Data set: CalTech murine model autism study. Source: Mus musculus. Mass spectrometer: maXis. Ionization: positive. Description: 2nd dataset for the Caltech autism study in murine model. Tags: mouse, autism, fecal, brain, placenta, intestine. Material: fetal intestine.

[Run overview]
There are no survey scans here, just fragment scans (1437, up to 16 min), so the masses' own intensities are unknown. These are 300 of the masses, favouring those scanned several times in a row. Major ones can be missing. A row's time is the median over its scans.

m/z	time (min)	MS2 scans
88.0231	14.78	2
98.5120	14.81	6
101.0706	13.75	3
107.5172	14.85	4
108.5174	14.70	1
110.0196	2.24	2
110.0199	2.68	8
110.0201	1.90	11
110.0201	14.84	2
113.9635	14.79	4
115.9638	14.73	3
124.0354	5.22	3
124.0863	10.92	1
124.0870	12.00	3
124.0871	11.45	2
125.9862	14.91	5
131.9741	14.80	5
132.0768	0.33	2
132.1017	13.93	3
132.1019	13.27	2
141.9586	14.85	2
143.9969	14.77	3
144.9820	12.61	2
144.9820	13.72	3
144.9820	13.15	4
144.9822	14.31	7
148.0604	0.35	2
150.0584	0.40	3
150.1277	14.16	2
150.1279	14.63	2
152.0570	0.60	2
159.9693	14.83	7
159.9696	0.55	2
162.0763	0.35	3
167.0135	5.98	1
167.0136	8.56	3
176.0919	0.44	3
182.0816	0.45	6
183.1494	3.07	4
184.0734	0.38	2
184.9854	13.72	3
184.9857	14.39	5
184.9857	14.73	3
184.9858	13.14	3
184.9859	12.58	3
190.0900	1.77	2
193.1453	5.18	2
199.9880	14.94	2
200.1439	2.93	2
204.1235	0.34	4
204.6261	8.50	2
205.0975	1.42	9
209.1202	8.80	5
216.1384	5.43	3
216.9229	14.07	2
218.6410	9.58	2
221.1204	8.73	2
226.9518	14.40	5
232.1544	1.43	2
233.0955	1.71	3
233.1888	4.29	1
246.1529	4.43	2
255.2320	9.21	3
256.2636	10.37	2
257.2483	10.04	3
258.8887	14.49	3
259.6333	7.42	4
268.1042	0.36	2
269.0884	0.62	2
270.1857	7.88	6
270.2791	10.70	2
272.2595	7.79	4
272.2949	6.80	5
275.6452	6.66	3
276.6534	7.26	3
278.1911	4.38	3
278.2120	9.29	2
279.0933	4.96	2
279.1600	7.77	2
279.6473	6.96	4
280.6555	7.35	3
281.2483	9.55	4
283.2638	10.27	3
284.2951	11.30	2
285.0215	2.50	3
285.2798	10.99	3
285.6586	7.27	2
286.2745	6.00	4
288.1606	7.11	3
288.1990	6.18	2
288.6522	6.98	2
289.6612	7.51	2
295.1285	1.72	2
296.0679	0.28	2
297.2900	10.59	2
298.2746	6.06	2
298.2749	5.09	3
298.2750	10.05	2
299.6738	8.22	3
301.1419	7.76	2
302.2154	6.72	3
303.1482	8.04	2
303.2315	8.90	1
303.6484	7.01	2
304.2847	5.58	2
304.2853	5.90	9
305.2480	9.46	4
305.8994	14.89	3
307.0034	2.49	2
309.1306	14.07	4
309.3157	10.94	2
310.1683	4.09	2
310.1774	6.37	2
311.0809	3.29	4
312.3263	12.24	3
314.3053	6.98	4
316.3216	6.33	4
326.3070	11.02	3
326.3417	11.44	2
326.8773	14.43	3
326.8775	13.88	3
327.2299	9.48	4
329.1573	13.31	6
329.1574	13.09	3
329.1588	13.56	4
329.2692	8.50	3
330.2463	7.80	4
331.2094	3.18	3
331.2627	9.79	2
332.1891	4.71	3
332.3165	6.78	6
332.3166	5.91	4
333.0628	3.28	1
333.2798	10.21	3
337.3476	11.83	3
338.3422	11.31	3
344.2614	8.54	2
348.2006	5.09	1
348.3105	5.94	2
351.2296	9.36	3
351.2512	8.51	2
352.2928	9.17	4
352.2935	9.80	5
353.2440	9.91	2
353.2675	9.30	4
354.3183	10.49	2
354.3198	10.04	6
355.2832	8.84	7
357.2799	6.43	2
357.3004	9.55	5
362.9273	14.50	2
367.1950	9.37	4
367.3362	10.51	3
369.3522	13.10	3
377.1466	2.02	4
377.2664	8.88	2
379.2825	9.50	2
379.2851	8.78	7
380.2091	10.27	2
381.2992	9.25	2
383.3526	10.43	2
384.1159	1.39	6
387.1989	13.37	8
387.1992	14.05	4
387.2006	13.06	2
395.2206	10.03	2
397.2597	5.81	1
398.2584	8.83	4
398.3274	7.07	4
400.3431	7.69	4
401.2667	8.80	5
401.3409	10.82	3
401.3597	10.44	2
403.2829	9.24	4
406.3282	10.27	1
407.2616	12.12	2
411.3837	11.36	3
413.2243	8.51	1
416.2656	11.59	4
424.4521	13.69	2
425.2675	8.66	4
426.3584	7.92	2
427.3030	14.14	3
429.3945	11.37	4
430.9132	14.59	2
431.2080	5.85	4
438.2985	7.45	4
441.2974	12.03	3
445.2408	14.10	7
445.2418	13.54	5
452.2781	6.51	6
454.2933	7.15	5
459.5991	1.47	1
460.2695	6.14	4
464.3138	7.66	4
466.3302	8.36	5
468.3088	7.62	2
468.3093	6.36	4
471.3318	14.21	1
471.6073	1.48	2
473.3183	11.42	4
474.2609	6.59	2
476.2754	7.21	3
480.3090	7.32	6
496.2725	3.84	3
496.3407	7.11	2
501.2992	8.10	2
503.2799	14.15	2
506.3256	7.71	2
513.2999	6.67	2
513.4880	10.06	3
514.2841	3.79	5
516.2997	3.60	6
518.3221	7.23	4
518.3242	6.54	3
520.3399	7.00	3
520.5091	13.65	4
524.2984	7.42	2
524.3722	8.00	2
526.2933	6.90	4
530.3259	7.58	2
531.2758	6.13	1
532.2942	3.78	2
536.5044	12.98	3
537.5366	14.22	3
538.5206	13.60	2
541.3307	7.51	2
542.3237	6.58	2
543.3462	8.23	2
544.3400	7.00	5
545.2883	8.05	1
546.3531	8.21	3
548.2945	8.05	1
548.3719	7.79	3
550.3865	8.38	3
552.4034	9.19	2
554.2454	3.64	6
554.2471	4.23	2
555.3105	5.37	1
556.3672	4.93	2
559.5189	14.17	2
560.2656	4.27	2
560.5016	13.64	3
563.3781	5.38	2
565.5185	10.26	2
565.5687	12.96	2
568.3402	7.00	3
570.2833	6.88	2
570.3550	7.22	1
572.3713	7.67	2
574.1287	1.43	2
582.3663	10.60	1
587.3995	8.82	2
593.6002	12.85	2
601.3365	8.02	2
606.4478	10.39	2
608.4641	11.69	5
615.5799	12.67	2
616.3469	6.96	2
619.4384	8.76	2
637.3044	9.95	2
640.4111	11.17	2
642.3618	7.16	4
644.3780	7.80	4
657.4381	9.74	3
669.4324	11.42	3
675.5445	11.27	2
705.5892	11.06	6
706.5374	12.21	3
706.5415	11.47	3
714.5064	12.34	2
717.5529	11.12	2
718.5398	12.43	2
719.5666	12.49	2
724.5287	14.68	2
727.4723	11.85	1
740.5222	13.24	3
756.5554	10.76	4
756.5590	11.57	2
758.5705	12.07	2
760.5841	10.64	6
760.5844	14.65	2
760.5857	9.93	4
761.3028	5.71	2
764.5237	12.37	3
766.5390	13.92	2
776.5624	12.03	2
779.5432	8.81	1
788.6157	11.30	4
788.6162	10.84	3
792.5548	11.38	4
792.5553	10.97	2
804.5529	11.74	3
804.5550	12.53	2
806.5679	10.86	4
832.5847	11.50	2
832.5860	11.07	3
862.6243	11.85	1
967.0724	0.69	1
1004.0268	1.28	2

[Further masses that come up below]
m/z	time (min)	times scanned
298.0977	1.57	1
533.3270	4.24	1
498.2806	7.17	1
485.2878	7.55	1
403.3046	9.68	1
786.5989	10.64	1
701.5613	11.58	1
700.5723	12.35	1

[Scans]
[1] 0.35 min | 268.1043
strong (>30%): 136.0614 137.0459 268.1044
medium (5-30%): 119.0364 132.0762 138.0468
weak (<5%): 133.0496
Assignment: [M+H]+ of C10H13N5O4, probably Adenosine, Nc1ncnc2c1ncn2C1OC(CO)C(O)C1O. Confidence 0.80.
Peak assignments:
  268.1044: precursor
  137.0459: C5H5N4O+
  136.0614: C5H6N5+ protonated adenine
  132.0762: C4H10N3O2+
Chance of each structure for C10H13N5O4 [M+H]+:
  Adenosine, Nc1ncnc2c1ncn2C1OC(CO)C(O)C1O (0.80)
  none of these (0.20)

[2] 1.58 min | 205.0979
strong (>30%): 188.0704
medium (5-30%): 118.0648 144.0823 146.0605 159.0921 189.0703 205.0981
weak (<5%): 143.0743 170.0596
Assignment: [M+H]+ of Tryptophan (C11H12N2O2); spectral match. NC(Cc1c[nH]c2ccccc12)C(=O)O The isomer O=C(O)CNCc1c[nH]c2ccccc12 fits about as well.
Peak assignments:
  205.0981: precursor
  188.0704: C11H10NO2+ (NH3 lost)
  170.0596: C11H8NO+ (H2O + NH3 lost)
  159.0921: C10H11N2+ (CH2O2 lost)
  146.0605: C9H8NO+ (C2H5NO lost)
  118.0648: C8H8N+ (C3H5NO2 lost)

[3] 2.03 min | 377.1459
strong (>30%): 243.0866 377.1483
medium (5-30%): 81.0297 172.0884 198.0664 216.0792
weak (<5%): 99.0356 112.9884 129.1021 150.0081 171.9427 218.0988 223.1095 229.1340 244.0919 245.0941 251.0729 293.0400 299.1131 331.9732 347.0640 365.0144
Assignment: [M+H]+ of C17H20N4O6, probably Riboflavin, Cc1cc2nc3c(=O)[nH]c(=O)nc-3n(CC(O)C(O)C(O)CO)c2cc1C. Confidence 0.80.
Peak assignments:
  377.1483: precursor
  299.1131: C15H15N4O3+ (C2H6O3 lost)
  229.1340: C14H17N2O+
  216.0792: C16H10N+
  198.0664: C11H8N3O+
  129.1021: C6H13N2O+
Chance of each structure for C17H20N4O6 [M+H]+:
  Riboflavin, Cc1cc2nc3c(=O)[nH]c(=O)nc-3n(CC(O)C(O)C(O)CO)c2cc1C (0.80)
  Cc1cc2nc3[nH]c(=O)n(CC(O)C(O)C(O)CO)c(=O)c3nc2cc1C (0.07)
  Cc1ccc2c(nc3c(=O)[nH]c(=O)nc-3n2CC(O)C(O)C(O)CO)c1C (0.04)
  Cc1ccc2nc3c(=O)[nH]c(=O)nc-3n(CC(O)C(O)C(O)CO)c2c1C (0.03)
  none of these (0.06)

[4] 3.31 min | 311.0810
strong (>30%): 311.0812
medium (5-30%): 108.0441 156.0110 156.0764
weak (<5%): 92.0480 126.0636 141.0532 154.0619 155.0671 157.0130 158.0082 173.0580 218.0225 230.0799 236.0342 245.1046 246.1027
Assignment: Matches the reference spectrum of Sulfadimethoxine. Formula C12H14N4O4S, ion [M+H]+, structure COc1cc(NS(=O)(=O)c2ccc(N)cc2)nc(OC)n1. The spectrum does not separate it from Sulfadoxine (COc1ncnc(NS(=O)(=O)c2ccc(N)cc2)c1OC).
Peak assignments:
  311.0812: precursor
  245.1046: C12H13N4O2+ (H2O2S lost)
  218.0225: C6H8N3O4S+ (C6H7N lost)
  156.0764: C6H10N3O2+
  156.0110: C6H6NO2S+
  108.0441: C6H6NO+
  92.0480: C6H6N+

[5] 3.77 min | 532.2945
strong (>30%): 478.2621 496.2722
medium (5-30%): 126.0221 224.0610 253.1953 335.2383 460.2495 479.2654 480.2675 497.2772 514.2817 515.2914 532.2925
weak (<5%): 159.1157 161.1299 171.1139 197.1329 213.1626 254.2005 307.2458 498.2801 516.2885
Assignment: Tentatively CC(CC(O)C(=O)NCCS(=O)(=O)O)C1CCC2C3C(O)CC4CC(O)CCC4(C)C3CC(O)C12C or a related isomer (C26H45NO8S, [M+H]+). Confidence 0.51.
Peak assignments:
  532.2925: precursor
  514.2817: C26H44NO7S+ (H2O lost)
  496.2722: C26H42NO6S+ (2 H2O lost)
  478.2621: C26H40NO5S+ (3 H2O lost)
  460.2495: C26H38NO4S+
  253.1953: C19H25+
  213.1626: C16H21+
  126.0221: C2H8NO3S+
Chance of each structure for C26H45NO8S [M+H]+:
  CC(CC(O)C(=O)NCCS(=O)(=O)O)C1CCC2C3C(O)CC4CC(O)CCC4(C)C3CC(O)C12C (0.16)
  CC(CC(O)C(=O)NCCS(=O)(=O)O)C1CC(O)C2C3C(O)CC4CC(O)CCC4(C)C3CCC12C (0.03)
  none of these (0.81)

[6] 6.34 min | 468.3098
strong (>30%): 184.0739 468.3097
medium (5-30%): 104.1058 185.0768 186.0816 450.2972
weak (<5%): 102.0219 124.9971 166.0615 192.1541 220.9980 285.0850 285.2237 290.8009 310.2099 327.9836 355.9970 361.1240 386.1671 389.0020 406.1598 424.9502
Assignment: Level 3: LPC 14:0 | C22H46NO7P | [M+H]+.
Peak assignments:
  468.3097: precursor
  450.2972: C22H45NO6P+ (H2O lost)
  104.1058: C5H14NO+

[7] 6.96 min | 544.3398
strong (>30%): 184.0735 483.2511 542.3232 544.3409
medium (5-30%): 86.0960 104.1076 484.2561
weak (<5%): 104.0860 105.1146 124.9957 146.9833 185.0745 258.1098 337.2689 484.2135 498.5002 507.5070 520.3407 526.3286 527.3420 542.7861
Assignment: Lipid LPC 20:4 (C28H50NO7P, [M+H]+); chains and positions are not fixed. Confidence 0.91.
Peak assignments:
  544.3409: precursor
  526.3286: C28H49NO6P+ (H2O lost)
  184.0735: C5H15NO4P+
  104.1076: C5H14NO+
  86.0960: C5H12N+

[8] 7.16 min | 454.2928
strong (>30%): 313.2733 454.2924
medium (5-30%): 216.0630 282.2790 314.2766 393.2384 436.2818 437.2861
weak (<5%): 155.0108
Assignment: Lipid: LPE 16:0 (C21H44NO7P, [M+H]+). Branching and the place of the chain on the backbone are not determined.
Peak assignments:
  454.2924: precursor
  436.2818: C21H43NO6P+ (H2O lost)
  393.2384: C19H38O6P+ (C2H7NO lost)
  313.2733: C19H37O3+
  282.2790: C18H36NO+
  216.0630: C5H15NO6P+

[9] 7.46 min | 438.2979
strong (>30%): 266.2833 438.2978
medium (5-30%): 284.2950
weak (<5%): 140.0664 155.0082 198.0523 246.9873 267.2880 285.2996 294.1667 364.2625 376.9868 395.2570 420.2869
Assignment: Level 3: C21H44NO6P | [M+H]+ | LPE O-16:1 or isomer. Double-bond position and branching are not determined.
Peak assignments:
  438.2978: precursor
  420.2869: C21H43NO5P+ (H2O lost)
  364.2625: C18H39NO4P+ (C3H6O2 lost)
  284.2950: C18H38NO+
  266.2833: C18H36N+
  198.0523: C5H13NO5P+

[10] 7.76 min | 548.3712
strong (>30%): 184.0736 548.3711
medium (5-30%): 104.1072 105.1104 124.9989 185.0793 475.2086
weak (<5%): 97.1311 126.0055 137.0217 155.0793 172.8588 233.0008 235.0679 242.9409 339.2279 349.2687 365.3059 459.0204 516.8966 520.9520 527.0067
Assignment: Level 3: LPC 20:2 | C28H54NO7P | [M+H]+.
Peak assignments:
  548.3711: precursor
  184.0736: C5H15NO4P+
  124.9989: C2H6O4P+
  104.1072: C5H14NO+

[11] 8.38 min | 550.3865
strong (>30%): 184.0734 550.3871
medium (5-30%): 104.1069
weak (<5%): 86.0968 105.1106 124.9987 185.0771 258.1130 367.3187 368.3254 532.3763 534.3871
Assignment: [M+H]+ of LPC 20:1, C28H56NO7P (rule-based lipid annotation).
Peak assignments:
  550.3871: precursor
  532.3763: C28H55NO6P+ (H2O lost)
  367.3187: C23H43O3+
  184.0734: C5H15NO4P+
  124.9987: C2H6O4P+
  104.1069: C5H14NO+

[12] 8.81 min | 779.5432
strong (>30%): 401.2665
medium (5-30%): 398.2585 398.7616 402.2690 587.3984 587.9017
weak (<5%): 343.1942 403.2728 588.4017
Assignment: Tentatively the lipid MG 20:4 (C23H38O4, [2M+Na]+). Another ion of the same compound would help confirm this. Confidence 0.79.

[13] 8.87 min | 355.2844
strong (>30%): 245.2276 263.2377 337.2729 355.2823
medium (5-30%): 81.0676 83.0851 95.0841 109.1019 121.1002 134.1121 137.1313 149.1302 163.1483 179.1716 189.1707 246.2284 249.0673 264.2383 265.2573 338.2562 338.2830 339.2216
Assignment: C21H38O4, [M+H]+: MG 18:2 or an isomer (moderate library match).
Peak assignments:
  355.2823: precursor
  337.2729: C21H37O3+ (H2O lost)
  263.2377: C18H31O+ (C3H8O3 lost)
  245.2276: C18H29+
  163.1483: C12H19+
  137.1313: C10H17+
  121.1002: C9H13+
  109.1019: C8H13+
  95.0841: C7H11+
  83.0851: C6H11+

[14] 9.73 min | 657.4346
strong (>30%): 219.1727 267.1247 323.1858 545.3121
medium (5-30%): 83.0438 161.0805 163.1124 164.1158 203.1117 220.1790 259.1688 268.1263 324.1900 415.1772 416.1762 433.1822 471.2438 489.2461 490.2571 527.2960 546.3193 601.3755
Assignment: Tentatively CC(C)(C)c1cc(CCC(=O)OCC(CO)(CO)COC(=O)CCc2cc(C(C)(C)C)c(O)c(C(C)(C)C)c2)cc(C(C)(C)C)c1O (C39H60O8, [M+H]+). Confidence 0.60.
Peak assignments:
  601.3755: C35H53O8+ (C4H8 lost)
  545.3121: C31H45O8+
  527.2960: C31H43O7+
  489.2461: C27H37O8+
  433.1822: C23H29O8+
  415.1772: C23H27O7+
  323.1858: C18H27O5+
  259.1688: C17H23O2+
  219.1727: C15H23O+
  163.1124: C11H15O+
  161.0805: C7H13O4+
Chance of each structure for C39H60O8 [M+H]+:
  CC(C)(C)c1cc(CCC(=O)OCC(CO)(CO)COC(=O)CCc2cc(C(C)(C)C)c(O)c(C(C)(C)C)c2)cc(C(C)(C)C)c1O (0.60)
  CC(C)(C)c1cc(CCC(=O)OCC(C)(COC(=O)CCc2cc(C(C)(C)C)c(O)c(C(C)(C)C)c2)C(O)O)cc(C(C)(C)C)c1O (0.07)
  none of these (0.33)

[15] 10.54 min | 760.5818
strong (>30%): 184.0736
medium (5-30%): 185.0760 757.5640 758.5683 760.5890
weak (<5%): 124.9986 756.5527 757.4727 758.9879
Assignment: Level 3: PC 34:1 | C42H82NO8P | [M+H]+.
Peak assignments:
  760.5890: precursor
  184.0736: C5H15NO4P+

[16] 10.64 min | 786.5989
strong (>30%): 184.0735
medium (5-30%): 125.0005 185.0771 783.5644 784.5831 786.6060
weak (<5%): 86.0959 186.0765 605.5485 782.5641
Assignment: Level 3: PC 36:2 | C44H84NO8P | [M+H]+.
Peak assignments:
  786.6060: precursor
  605.5485: C39H73O4+
  184.0735: C5H15NO4P+
  125.0005: C2H6O4P+

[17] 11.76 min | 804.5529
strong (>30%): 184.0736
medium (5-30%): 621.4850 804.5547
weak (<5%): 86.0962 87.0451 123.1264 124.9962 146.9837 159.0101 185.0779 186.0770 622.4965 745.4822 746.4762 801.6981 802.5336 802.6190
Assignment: Lipid PC 38:7 (C46H78NO8P, [M+H]+); chains and positions are not fixed. Confidence 0.90.
Peak assignments:
  804.5547: precursor
  184.0736: C5H15NO4P+
  146.9837: C4H4O4P+
  86.0962: C5H12N+

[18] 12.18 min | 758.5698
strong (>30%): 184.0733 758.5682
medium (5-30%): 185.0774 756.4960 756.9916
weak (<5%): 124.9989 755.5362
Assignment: Level 3: PC 34:2 | C42H80NO8P | [M+H]+.
Peak assignments:
  758.5682: precursor
  184.0733: C5H15NO4P+
  124.9989: C2H6O4P+

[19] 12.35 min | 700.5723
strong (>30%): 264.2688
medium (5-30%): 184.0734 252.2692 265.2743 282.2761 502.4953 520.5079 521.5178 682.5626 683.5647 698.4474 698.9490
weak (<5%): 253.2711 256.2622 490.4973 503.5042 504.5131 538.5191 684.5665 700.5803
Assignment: HexCer 18:1;O2/16:0, C40H77NO8, [M+H]+; hexosylceramide by its class-specific fragments. Double-bond positions are not determined.
Peak assignments:
  682.5626: C40H76NO7+ (H2O lost)
  538.5191: C34H68NO3+
  520.5079: C34H66NO2+
  502.4953: C34H64NO+
  264.2688: C18H34N+
  252.2692: C17H34N+

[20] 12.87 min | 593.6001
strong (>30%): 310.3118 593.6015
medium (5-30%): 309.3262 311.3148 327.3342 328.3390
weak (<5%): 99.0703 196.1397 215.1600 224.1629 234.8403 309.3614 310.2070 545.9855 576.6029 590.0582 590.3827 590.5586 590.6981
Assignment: Tentatively CCCCCCCCCCCCCCCCCC(=O)NCCNC(=O)CCCCCCCCCCCCCCCCC or a related isomer (C38H76N2O2, [M+H]+). A better scan would help confirm this. Confidence 0.68.
Peak assignments:
  593.6015: precursor
  327.3342: C20H43N2O+
  310.3118: C20H40NO+
  309.3262: C20H41N2+

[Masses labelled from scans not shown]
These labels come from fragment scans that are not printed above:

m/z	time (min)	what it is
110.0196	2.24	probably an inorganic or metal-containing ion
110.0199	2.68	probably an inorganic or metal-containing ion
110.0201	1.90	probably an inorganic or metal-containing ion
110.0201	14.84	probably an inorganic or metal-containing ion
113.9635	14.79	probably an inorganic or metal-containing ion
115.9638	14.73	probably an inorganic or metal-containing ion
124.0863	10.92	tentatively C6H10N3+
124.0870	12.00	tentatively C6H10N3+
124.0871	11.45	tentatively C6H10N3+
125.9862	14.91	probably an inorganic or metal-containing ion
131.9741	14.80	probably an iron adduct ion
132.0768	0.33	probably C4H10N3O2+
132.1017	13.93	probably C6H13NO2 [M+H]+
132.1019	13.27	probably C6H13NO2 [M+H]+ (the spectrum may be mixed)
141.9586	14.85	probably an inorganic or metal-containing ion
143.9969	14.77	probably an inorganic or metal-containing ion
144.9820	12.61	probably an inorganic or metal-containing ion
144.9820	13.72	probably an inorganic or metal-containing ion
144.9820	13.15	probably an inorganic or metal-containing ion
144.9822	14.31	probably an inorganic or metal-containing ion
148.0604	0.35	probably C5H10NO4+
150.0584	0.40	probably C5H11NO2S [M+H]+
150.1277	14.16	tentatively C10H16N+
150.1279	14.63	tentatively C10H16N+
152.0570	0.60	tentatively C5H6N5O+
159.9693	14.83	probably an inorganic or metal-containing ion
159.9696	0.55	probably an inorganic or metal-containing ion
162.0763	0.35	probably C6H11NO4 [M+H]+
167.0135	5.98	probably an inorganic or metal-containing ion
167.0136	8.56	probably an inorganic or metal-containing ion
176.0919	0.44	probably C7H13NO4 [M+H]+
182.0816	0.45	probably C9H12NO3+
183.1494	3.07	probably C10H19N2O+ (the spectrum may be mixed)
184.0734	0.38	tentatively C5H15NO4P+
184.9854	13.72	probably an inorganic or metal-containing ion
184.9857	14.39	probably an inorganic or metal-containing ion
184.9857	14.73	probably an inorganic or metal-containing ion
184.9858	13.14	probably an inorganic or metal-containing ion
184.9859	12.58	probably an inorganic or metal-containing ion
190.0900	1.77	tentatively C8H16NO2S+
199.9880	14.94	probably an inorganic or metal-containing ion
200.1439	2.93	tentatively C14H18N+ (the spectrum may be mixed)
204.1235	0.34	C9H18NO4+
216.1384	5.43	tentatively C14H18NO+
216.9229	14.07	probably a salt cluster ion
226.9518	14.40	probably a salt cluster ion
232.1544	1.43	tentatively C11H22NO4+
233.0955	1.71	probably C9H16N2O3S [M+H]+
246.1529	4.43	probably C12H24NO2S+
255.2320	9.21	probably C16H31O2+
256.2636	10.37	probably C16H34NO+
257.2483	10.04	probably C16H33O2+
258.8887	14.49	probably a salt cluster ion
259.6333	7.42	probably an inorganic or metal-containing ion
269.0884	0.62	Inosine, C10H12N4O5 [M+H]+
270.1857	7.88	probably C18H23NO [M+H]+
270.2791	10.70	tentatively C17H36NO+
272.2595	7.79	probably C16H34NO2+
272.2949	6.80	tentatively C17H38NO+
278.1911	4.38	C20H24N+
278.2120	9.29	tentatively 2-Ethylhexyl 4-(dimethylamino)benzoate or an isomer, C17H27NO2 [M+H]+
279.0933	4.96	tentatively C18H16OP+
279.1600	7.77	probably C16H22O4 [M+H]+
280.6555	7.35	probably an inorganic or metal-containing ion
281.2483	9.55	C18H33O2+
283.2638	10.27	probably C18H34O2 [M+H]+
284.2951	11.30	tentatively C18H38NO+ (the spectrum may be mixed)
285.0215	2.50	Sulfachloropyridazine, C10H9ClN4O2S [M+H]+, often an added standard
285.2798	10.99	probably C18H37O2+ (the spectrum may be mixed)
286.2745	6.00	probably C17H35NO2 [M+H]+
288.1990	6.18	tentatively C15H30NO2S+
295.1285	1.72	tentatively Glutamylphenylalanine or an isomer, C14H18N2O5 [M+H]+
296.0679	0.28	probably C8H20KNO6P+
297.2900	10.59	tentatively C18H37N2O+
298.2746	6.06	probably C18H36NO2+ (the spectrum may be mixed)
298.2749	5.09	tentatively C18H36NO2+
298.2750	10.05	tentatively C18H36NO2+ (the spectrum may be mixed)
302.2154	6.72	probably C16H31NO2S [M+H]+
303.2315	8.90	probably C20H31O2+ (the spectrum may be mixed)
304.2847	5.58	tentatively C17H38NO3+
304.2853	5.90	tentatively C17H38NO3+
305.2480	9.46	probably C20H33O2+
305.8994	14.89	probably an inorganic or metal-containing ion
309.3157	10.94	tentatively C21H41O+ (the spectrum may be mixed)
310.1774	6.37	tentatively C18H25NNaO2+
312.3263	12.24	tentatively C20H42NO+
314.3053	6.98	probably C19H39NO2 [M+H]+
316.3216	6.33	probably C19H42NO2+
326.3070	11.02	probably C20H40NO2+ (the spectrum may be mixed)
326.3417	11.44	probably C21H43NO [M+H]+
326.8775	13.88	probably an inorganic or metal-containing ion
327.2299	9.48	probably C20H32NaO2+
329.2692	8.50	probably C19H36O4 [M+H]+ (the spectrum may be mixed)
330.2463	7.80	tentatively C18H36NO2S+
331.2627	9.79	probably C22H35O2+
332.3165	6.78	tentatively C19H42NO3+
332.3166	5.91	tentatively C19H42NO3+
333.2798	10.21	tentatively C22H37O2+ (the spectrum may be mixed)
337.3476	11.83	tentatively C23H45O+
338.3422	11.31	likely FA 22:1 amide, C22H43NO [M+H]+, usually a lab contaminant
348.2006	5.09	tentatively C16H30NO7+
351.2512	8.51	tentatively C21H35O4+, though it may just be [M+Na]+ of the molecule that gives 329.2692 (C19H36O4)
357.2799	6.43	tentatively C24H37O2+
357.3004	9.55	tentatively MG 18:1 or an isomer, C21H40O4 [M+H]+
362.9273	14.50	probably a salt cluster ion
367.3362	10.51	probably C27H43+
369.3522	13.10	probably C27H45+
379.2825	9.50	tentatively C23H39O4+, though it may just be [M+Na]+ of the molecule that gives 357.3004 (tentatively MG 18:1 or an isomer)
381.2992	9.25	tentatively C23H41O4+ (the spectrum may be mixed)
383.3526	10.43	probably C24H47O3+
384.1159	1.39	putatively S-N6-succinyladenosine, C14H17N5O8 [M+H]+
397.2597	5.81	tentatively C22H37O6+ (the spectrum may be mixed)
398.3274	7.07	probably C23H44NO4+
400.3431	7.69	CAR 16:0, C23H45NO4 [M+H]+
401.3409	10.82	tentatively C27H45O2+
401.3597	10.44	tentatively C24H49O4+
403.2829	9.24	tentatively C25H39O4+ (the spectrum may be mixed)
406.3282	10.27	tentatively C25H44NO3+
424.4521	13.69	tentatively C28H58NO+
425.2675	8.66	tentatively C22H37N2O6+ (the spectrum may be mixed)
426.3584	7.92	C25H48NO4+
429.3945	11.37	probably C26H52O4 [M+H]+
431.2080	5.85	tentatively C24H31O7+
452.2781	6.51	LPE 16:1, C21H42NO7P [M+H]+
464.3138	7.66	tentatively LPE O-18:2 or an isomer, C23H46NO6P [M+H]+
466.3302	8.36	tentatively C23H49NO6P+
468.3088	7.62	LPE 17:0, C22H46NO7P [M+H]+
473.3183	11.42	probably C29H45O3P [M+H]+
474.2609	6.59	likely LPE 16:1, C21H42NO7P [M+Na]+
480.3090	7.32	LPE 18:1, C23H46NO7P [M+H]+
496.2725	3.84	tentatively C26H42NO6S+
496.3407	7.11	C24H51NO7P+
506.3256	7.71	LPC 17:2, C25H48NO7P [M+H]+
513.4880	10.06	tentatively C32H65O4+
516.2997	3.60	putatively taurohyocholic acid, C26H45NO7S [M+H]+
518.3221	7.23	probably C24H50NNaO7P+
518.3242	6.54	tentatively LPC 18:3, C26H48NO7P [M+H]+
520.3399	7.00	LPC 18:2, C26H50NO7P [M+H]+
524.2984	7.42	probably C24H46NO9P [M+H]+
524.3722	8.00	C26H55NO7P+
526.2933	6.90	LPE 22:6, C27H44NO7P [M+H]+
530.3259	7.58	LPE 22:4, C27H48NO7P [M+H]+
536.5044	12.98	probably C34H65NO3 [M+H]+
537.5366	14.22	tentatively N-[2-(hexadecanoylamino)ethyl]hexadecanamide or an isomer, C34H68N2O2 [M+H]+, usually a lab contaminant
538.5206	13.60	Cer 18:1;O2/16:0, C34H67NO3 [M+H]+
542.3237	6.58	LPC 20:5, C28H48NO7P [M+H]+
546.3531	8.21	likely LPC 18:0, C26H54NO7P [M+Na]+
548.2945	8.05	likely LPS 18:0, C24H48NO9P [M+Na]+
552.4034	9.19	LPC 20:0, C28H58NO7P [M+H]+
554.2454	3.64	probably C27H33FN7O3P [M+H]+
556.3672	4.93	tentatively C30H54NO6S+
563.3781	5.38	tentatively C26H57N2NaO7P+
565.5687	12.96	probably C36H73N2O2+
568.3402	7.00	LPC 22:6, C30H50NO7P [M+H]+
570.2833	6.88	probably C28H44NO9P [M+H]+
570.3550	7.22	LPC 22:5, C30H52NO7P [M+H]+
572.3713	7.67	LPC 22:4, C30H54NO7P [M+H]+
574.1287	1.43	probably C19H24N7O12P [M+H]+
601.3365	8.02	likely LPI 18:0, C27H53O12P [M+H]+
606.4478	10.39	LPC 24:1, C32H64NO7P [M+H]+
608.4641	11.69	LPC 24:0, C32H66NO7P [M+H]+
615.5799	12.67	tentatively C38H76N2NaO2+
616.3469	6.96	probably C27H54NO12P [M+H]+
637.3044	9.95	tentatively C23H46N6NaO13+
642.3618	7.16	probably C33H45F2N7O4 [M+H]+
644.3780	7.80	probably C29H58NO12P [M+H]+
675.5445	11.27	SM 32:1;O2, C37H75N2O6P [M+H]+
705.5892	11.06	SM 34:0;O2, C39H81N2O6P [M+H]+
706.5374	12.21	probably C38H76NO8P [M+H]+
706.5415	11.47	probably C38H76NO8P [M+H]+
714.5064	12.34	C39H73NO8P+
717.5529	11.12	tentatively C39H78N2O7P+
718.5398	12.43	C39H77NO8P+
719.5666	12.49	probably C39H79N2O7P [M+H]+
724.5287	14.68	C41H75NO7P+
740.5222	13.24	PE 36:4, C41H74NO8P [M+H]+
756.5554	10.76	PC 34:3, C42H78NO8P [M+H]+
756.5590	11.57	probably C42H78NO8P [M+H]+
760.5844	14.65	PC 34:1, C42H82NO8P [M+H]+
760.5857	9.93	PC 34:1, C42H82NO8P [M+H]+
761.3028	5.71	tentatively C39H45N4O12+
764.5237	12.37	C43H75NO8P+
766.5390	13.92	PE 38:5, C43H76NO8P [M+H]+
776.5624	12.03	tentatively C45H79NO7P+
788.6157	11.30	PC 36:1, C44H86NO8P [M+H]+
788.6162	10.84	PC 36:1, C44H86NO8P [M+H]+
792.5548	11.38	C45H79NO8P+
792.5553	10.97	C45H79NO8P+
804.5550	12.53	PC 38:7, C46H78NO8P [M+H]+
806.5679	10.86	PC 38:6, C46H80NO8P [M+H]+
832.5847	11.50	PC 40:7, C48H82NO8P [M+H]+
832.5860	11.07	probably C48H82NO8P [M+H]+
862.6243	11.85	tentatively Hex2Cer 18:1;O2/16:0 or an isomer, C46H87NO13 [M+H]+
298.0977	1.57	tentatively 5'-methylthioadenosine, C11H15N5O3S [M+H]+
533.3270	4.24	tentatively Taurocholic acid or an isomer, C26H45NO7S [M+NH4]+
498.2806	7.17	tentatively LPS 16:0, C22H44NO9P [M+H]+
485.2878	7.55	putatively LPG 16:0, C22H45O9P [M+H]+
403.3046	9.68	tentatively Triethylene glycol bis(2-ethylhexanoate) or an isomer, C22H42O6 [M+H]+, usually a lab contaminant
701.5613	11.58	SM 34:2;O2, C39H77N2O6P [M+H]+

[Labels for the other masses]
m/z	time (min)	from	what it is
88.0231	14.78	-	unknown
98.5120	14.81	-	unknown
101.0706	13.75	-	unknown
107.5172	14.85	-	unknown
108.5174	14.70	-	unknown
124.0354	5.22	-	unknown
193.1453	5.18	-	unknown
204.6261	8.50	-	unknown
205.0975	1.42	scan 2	putatively Tryptophan or an isomer, C11H12N2O2 [M+H]+
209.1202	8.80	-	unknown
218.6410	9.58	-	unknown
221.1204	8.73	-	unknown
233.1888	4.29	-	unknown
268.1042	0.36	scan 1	likely Adenosine, C10H13N5O4 [M+H]+
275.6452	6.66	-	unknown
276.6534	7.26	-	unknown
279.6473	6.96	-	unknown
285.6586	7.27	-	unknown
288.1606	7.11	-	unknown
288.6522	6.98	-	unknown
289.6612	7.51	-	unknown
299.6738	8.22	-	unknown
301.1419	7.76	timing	probably [M+Na]+ of the molecule that gives 279.1600 (C16H22O4)
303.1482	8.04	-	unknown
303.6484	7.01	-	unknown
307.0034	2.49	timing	probably [M+Na]+ of the molecule that gives 285.0215 (Sulfachloropyridazine), often an added standard
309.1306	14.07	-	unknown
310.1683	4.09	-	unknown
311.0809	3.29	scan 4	putatively Sulfadimethoxine or an isomer, C12H14N4O4S [M+H]+, often an added standard
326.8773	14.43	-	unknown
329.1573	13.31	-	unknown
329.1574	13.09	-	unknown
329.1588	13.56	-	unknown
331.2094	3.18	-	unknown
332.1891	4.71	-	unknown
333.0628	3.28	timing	probably [M+Na]+ of the molecule that gives 311.0809 (putatively Sulfadimethoxine or an isomer), often an added standard
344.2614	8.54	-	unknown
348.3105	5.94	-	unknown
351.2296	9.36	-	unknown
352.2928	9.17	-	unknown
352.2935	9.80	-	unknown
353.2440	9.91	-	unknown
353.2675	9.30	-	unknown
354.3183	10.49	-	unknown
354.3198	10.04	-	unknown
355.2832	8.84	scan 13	tentatively MG 18:2 or an isomer, C21H38O4 [M+H]+
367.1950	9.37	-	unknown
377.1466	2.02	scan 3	likely Riboflavin, C17H20N4O6 [M+H]+
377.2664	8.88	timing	probably [M+Na]+ of the molecule that gives 355.2832 (tentatively MG 18:2 or an isomer)
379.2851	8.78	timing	probably [M+H]+ of the molecule that gives 779.5432 (tentatively MG 20:4)
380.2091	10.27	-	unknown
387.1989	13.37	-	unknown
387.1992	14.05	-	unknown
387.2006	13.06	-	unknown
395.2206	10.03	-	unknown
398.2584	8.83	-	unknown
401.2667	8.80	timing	probably [M+Na]+ of the molecule that gives 779.5432 (tentatively MG 20:4)
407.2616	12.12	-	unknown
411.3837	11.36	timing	probably [M+H-H2O]+ of the molecule that gives 429.3945 (C26H52O4)
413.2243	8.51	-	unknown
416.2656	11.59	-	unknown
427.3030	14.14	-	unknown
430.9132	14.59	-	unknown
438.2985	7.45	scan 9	tentatively LPE O-16:1 or an isomer, C21H44NO6P [M+H]+
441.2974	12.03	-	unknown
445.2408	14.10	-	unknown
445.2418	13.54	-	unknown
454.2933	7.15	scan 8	LPE 16:0, C21H44NO7P [M+H]+
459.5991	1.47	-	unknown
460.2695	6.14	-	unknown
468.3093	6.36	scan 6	LPC 14:0, C22H46NO7P [M+H]+
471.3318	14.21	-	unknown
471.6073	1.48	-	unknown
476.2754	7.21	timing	probably [M+Na]+ of the molecule that gives 454.2933 (LPE 16:0)
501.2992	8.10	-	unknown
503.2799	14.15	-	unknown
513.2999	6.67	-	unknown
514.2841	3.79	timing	probably [M+H-H2O]+ of the molecule that gives 532.2942 (C26H45NO8S)
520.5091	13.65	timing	probably [M+H-H2O]+ of the molecule that gives 538.5206 (Cer 18:1;O2/16:0)
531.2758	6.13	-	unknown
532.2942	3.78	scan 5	tentatively CC(CC(O)C(=O)NCCS(=O)(=O)O)C1CCC2C3C(O)CC4CC(O)CCC4(C)C3CC(O)C12C or an isomer, C26H45NO8S [M+H]+
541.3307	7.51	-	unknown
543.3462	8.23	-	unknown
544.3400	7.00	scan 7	LPC 20:4, C28H50NO7P [M+H]+
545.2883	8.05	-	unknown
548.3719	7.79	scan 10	LPC 20:2, C28H54NO7P [M+H]+
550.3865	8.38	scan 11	LPC 20:1, C28H56NO7P [M+H]+
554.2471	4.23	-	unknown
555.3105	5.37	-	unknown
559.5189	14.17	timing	probably [M+Na]+ of the molecule that gives 537.5366 (tentatively N-[2-(hexadecanoylamino)ethyl]hexadecanamide or an isomer), usually a lab contaminant
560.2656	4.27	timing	probably [M+2Na-H]+ of the molecule that gives 533.3270 (tentatively Taurocholic acid or an isomer)
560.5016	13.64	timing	probably [M+Na]+ of the molecule that gives 538.5206 (Cer 18:1;O2/16:0)
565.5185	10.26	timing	probably [2M+H]+ of the molecule that gives 283.2638 (C18H34O2)
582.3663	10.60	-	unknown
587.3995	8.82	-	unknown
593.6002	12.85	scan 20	tentatively CCCCCCCCCCCCCCCCCC(=O)NCCNC(=O)CCCCCCCCCCCCCCCCC or an isomer, C38H76N2O2 [M+H]+, usually a lab contaminant
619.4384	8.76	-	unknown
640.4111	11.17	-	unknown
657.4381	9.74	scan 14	tentatively CC(C)(C)c1cc(CCC(=O)OCC(CO)(CO)COC(=O)CCc2cc(C(C)(C)C)c(O)c(C(C)(C)C)c2)cc(C(C)(C)C)c1O, C39H60O8 [M+H]+, usually a lab contaminant
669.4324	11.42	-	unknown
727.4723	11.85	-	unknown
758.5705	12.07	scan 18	PC 34:2, C42H80NO8P [M+H]+
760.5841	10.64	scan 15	PC 34:1, C42H82NO8P [M+H]+
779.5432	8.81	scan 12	tentatively MG 20:4, C23H38O4 [2M+Na]+
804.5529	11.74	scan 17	PC 38:7, C46H78NO8P [M+H]+
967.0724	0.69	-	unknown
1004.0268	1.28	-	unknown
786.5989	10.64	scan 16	PC 36:2, C44H84NO8P [M+H]+
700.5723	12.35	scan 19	HexCer 18:1;O2/16:0, C40H77NO8 [M+H]+

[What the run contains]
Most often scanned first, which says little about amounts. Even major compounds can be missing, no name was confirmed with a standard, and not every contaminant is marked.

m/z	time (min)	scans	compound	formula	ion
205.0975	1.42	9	putatively Tryptophan or an isomer	C11H12N2O2	[M+H]+
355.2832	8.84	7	tentatively MG 18:2 or an isomer	C21H38O4	[M+H]+
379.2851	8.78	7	tentatively MG 20:4	C23H38O4	probably [M+H]+
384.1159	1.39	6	putatively S-N6-succinyladenosine	C14H17N5O8	[M+H]+
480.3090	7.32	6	LPE 18:1	C23H46NO7P	[M+H]+
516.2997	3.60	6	putatively taurohyocholic acid	C26H45NO7S	[M+H]+
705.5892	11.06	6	SM 34:0;O2	C39H81N2O6P	[M+H]+
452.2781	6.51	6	LPE 16:1	C21H42NO7P	[M+H]+
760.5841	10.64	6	PC 34:1	C42H82NO8P	[M+H]+
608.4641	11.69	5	LPC 24:0	C32H66NO7P	[M+H]+
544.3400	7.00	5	LPC 20:4	C28H50NO7P	[M+H]+
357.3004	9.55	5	tentatively MG 18:1 or an isomer	C21H40O4	[M+H]+
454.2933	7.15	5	LPE 16:0	C21H44NO7P	[M+H]+
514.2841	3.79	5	tentatively CC(CC(O)C(=O)NCCS(=O)(=O)O)C1CCC2C3C(O)CC4CC(O)CCC4(C)C3CC(O)C12C or an isomer	C26H45NO8S	probably [M+H-H2O]+
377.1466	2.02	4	likely Riboflavin	C17H20N4O6	[M+H]+
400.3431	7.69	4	CAR 16:0	C23H45NO4	[M+H]+
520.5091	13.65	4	Cer 18:1;O2/16:0	C34H67NO3	probably [M+H-H2O]+
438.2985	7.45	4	tentatively LPE O-16:1 or an isomer	C21H44NO6P	[M+H]+
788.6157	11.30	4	PC 36:1	C44H86NO8P	[M+H]+
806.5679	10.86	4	PC 38:6	C46H80NO8P	[M+H]+
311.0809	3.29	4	putatively Sulfadimethoxine or an isomer, often an added standard	C12H14N4O4S	[M+H]+
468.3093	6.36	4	LPC 14:0	C22H46NO7P	[M+H]+
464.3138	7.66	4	tentatively LPE O-18:2 or an isomer	C23H46NO6P	[M+H]+
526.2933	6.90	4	LPE 22:6	C27H44NO7P	[M+H]+
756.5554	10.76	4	PC 34:3	C42H78NO8P	[M+H]+
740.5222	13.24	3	PE 36:4	C41H74NO8P	[M+H]+
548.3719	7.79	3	LPC 20:2	C28H54NO7P	[M+H]+
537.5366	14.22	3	tentatively N-[2-(hexadecanoylamino)ethyl]hexadecanamide or an isomer, usually a lab contaminant	C34H68N2O2	[M+H]+
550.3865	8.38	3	LPC 20:1	C28H56NO7P	[M+H]+
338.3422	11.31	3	likely FA 22:1 amide, usually a lab contaminant	C22H43NO	[M+H]+
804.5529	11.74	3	PC 38:7	C46H78NO8P	[M+H]+
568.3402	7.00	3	LPC 22:6	C30H50NO7P	[M+H]+
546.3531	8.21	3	likely LPC 18:0	C26H54NO7P	[M+Na]+
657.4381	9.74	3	tentatively CC(C)(C)c1cc(CCC(=O)OCC(CO)(CO)COC(=O)CCc2cc(C(C)(C)C)c(O)c(C(C)(C)C)c2)cc(C(C)(C)C)c1O, usually a lab contaminant	C39H60O8	[M+H]+
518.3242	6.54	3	tentatively LPC 18:3	C26H48NO7P	[M+H]+
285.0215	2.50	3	Sulfachloropyridazine, often an added standard	C10H9ClN4O2S	[M+H]+
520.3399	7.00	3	LPC 18:2	C26H50NO7P	[M+H]+
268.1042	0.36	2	likely Adenosine	C10H13N5O4	[M+H]+
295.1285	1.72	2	tentatively Glutamylphenylalanine or an isomer	C14H18N2O5	[M+H]+
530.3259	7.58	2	LPE 22:4	C27H48NO7P	[M+H]+
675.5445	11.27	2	SM 32:1;O2	C37H75N2O6P	[M+H]+
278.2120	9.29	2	tentatively 2-Ethylhexyl 4-(dimethylamino)benzoate or an isomer	C17H27NO2	[M+H]+
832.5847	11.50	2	PC 40:7	C48H82NO8P	[M+H]+
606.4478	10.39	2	LPC 24:1	C32H64NO7P	[M+H]+
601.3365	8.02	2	likely LPI 18:0	C27H53O12P	[M+H]+
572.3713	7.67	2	LPC 22:4	C30H54NO7P	[M+H]+
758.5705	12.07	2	PC 34:2	C42H80NO8P	[M+H]+
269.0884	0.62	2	Inosine	C10H12N4O5	[M+H]+
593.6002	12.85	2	tentatively CCCCCCCCCCCCCCCCCC(=O)NCCNC(=O)CCCCCCCCCCCCCCCCC or an isomer, usually a lab contaminant	C38H76N2O2	[M+H]+
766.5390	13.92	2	PE 38:5	C43H76NO8P	[M+H]+
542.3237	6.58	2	LPC 20:5	C28H48NO7P	[M+H]+
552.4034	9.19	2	LPC 20:0	C28H58NO7P	[M+H]+
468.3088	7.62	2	LPE 17:0	C22H46NO7P	[M+H]+
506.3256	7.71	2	LPC 17:2	C25H48NO7P	[M+H]+
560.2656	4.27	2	tentatively Taurocholic acid or an isomer	C26H45NO7S	probably [M+2Na-H]+
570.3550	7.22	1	LPC 22:5	C30H52NO7P	[M+H]+
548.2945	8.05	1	likely LPS 18:0	C24H48NO9P	[M+Na]+
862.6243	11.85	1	tentatively Hex2Cer 18:1;O2/16:0 or an isomer	C46H87NO13	[M+H]+
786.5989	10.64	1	PC 36:2	C44H84NO8P	[M+H]+
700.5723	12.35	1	HexCer 18:1;O2/16:0	C40H77NO8	[M+H]+
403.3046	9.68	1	tentatively Triethylene glycol bis(2-ethylhexanoate) or an isomer, usually a lab contaminant	C22H42O6	[M+H]+
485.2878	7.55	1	putatively LPG 16:0	C22H45O9P	[M+H]+
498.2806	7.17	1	tentatively LPS 16:0	C22H44NO9P	[M+H]+
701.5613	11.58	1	SM 34:2;O2	C39H77N2O6P	[M+H]+
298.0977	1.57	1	tentatively 5'-methylthioadenosine	C11H15N5O3S	[M+H]+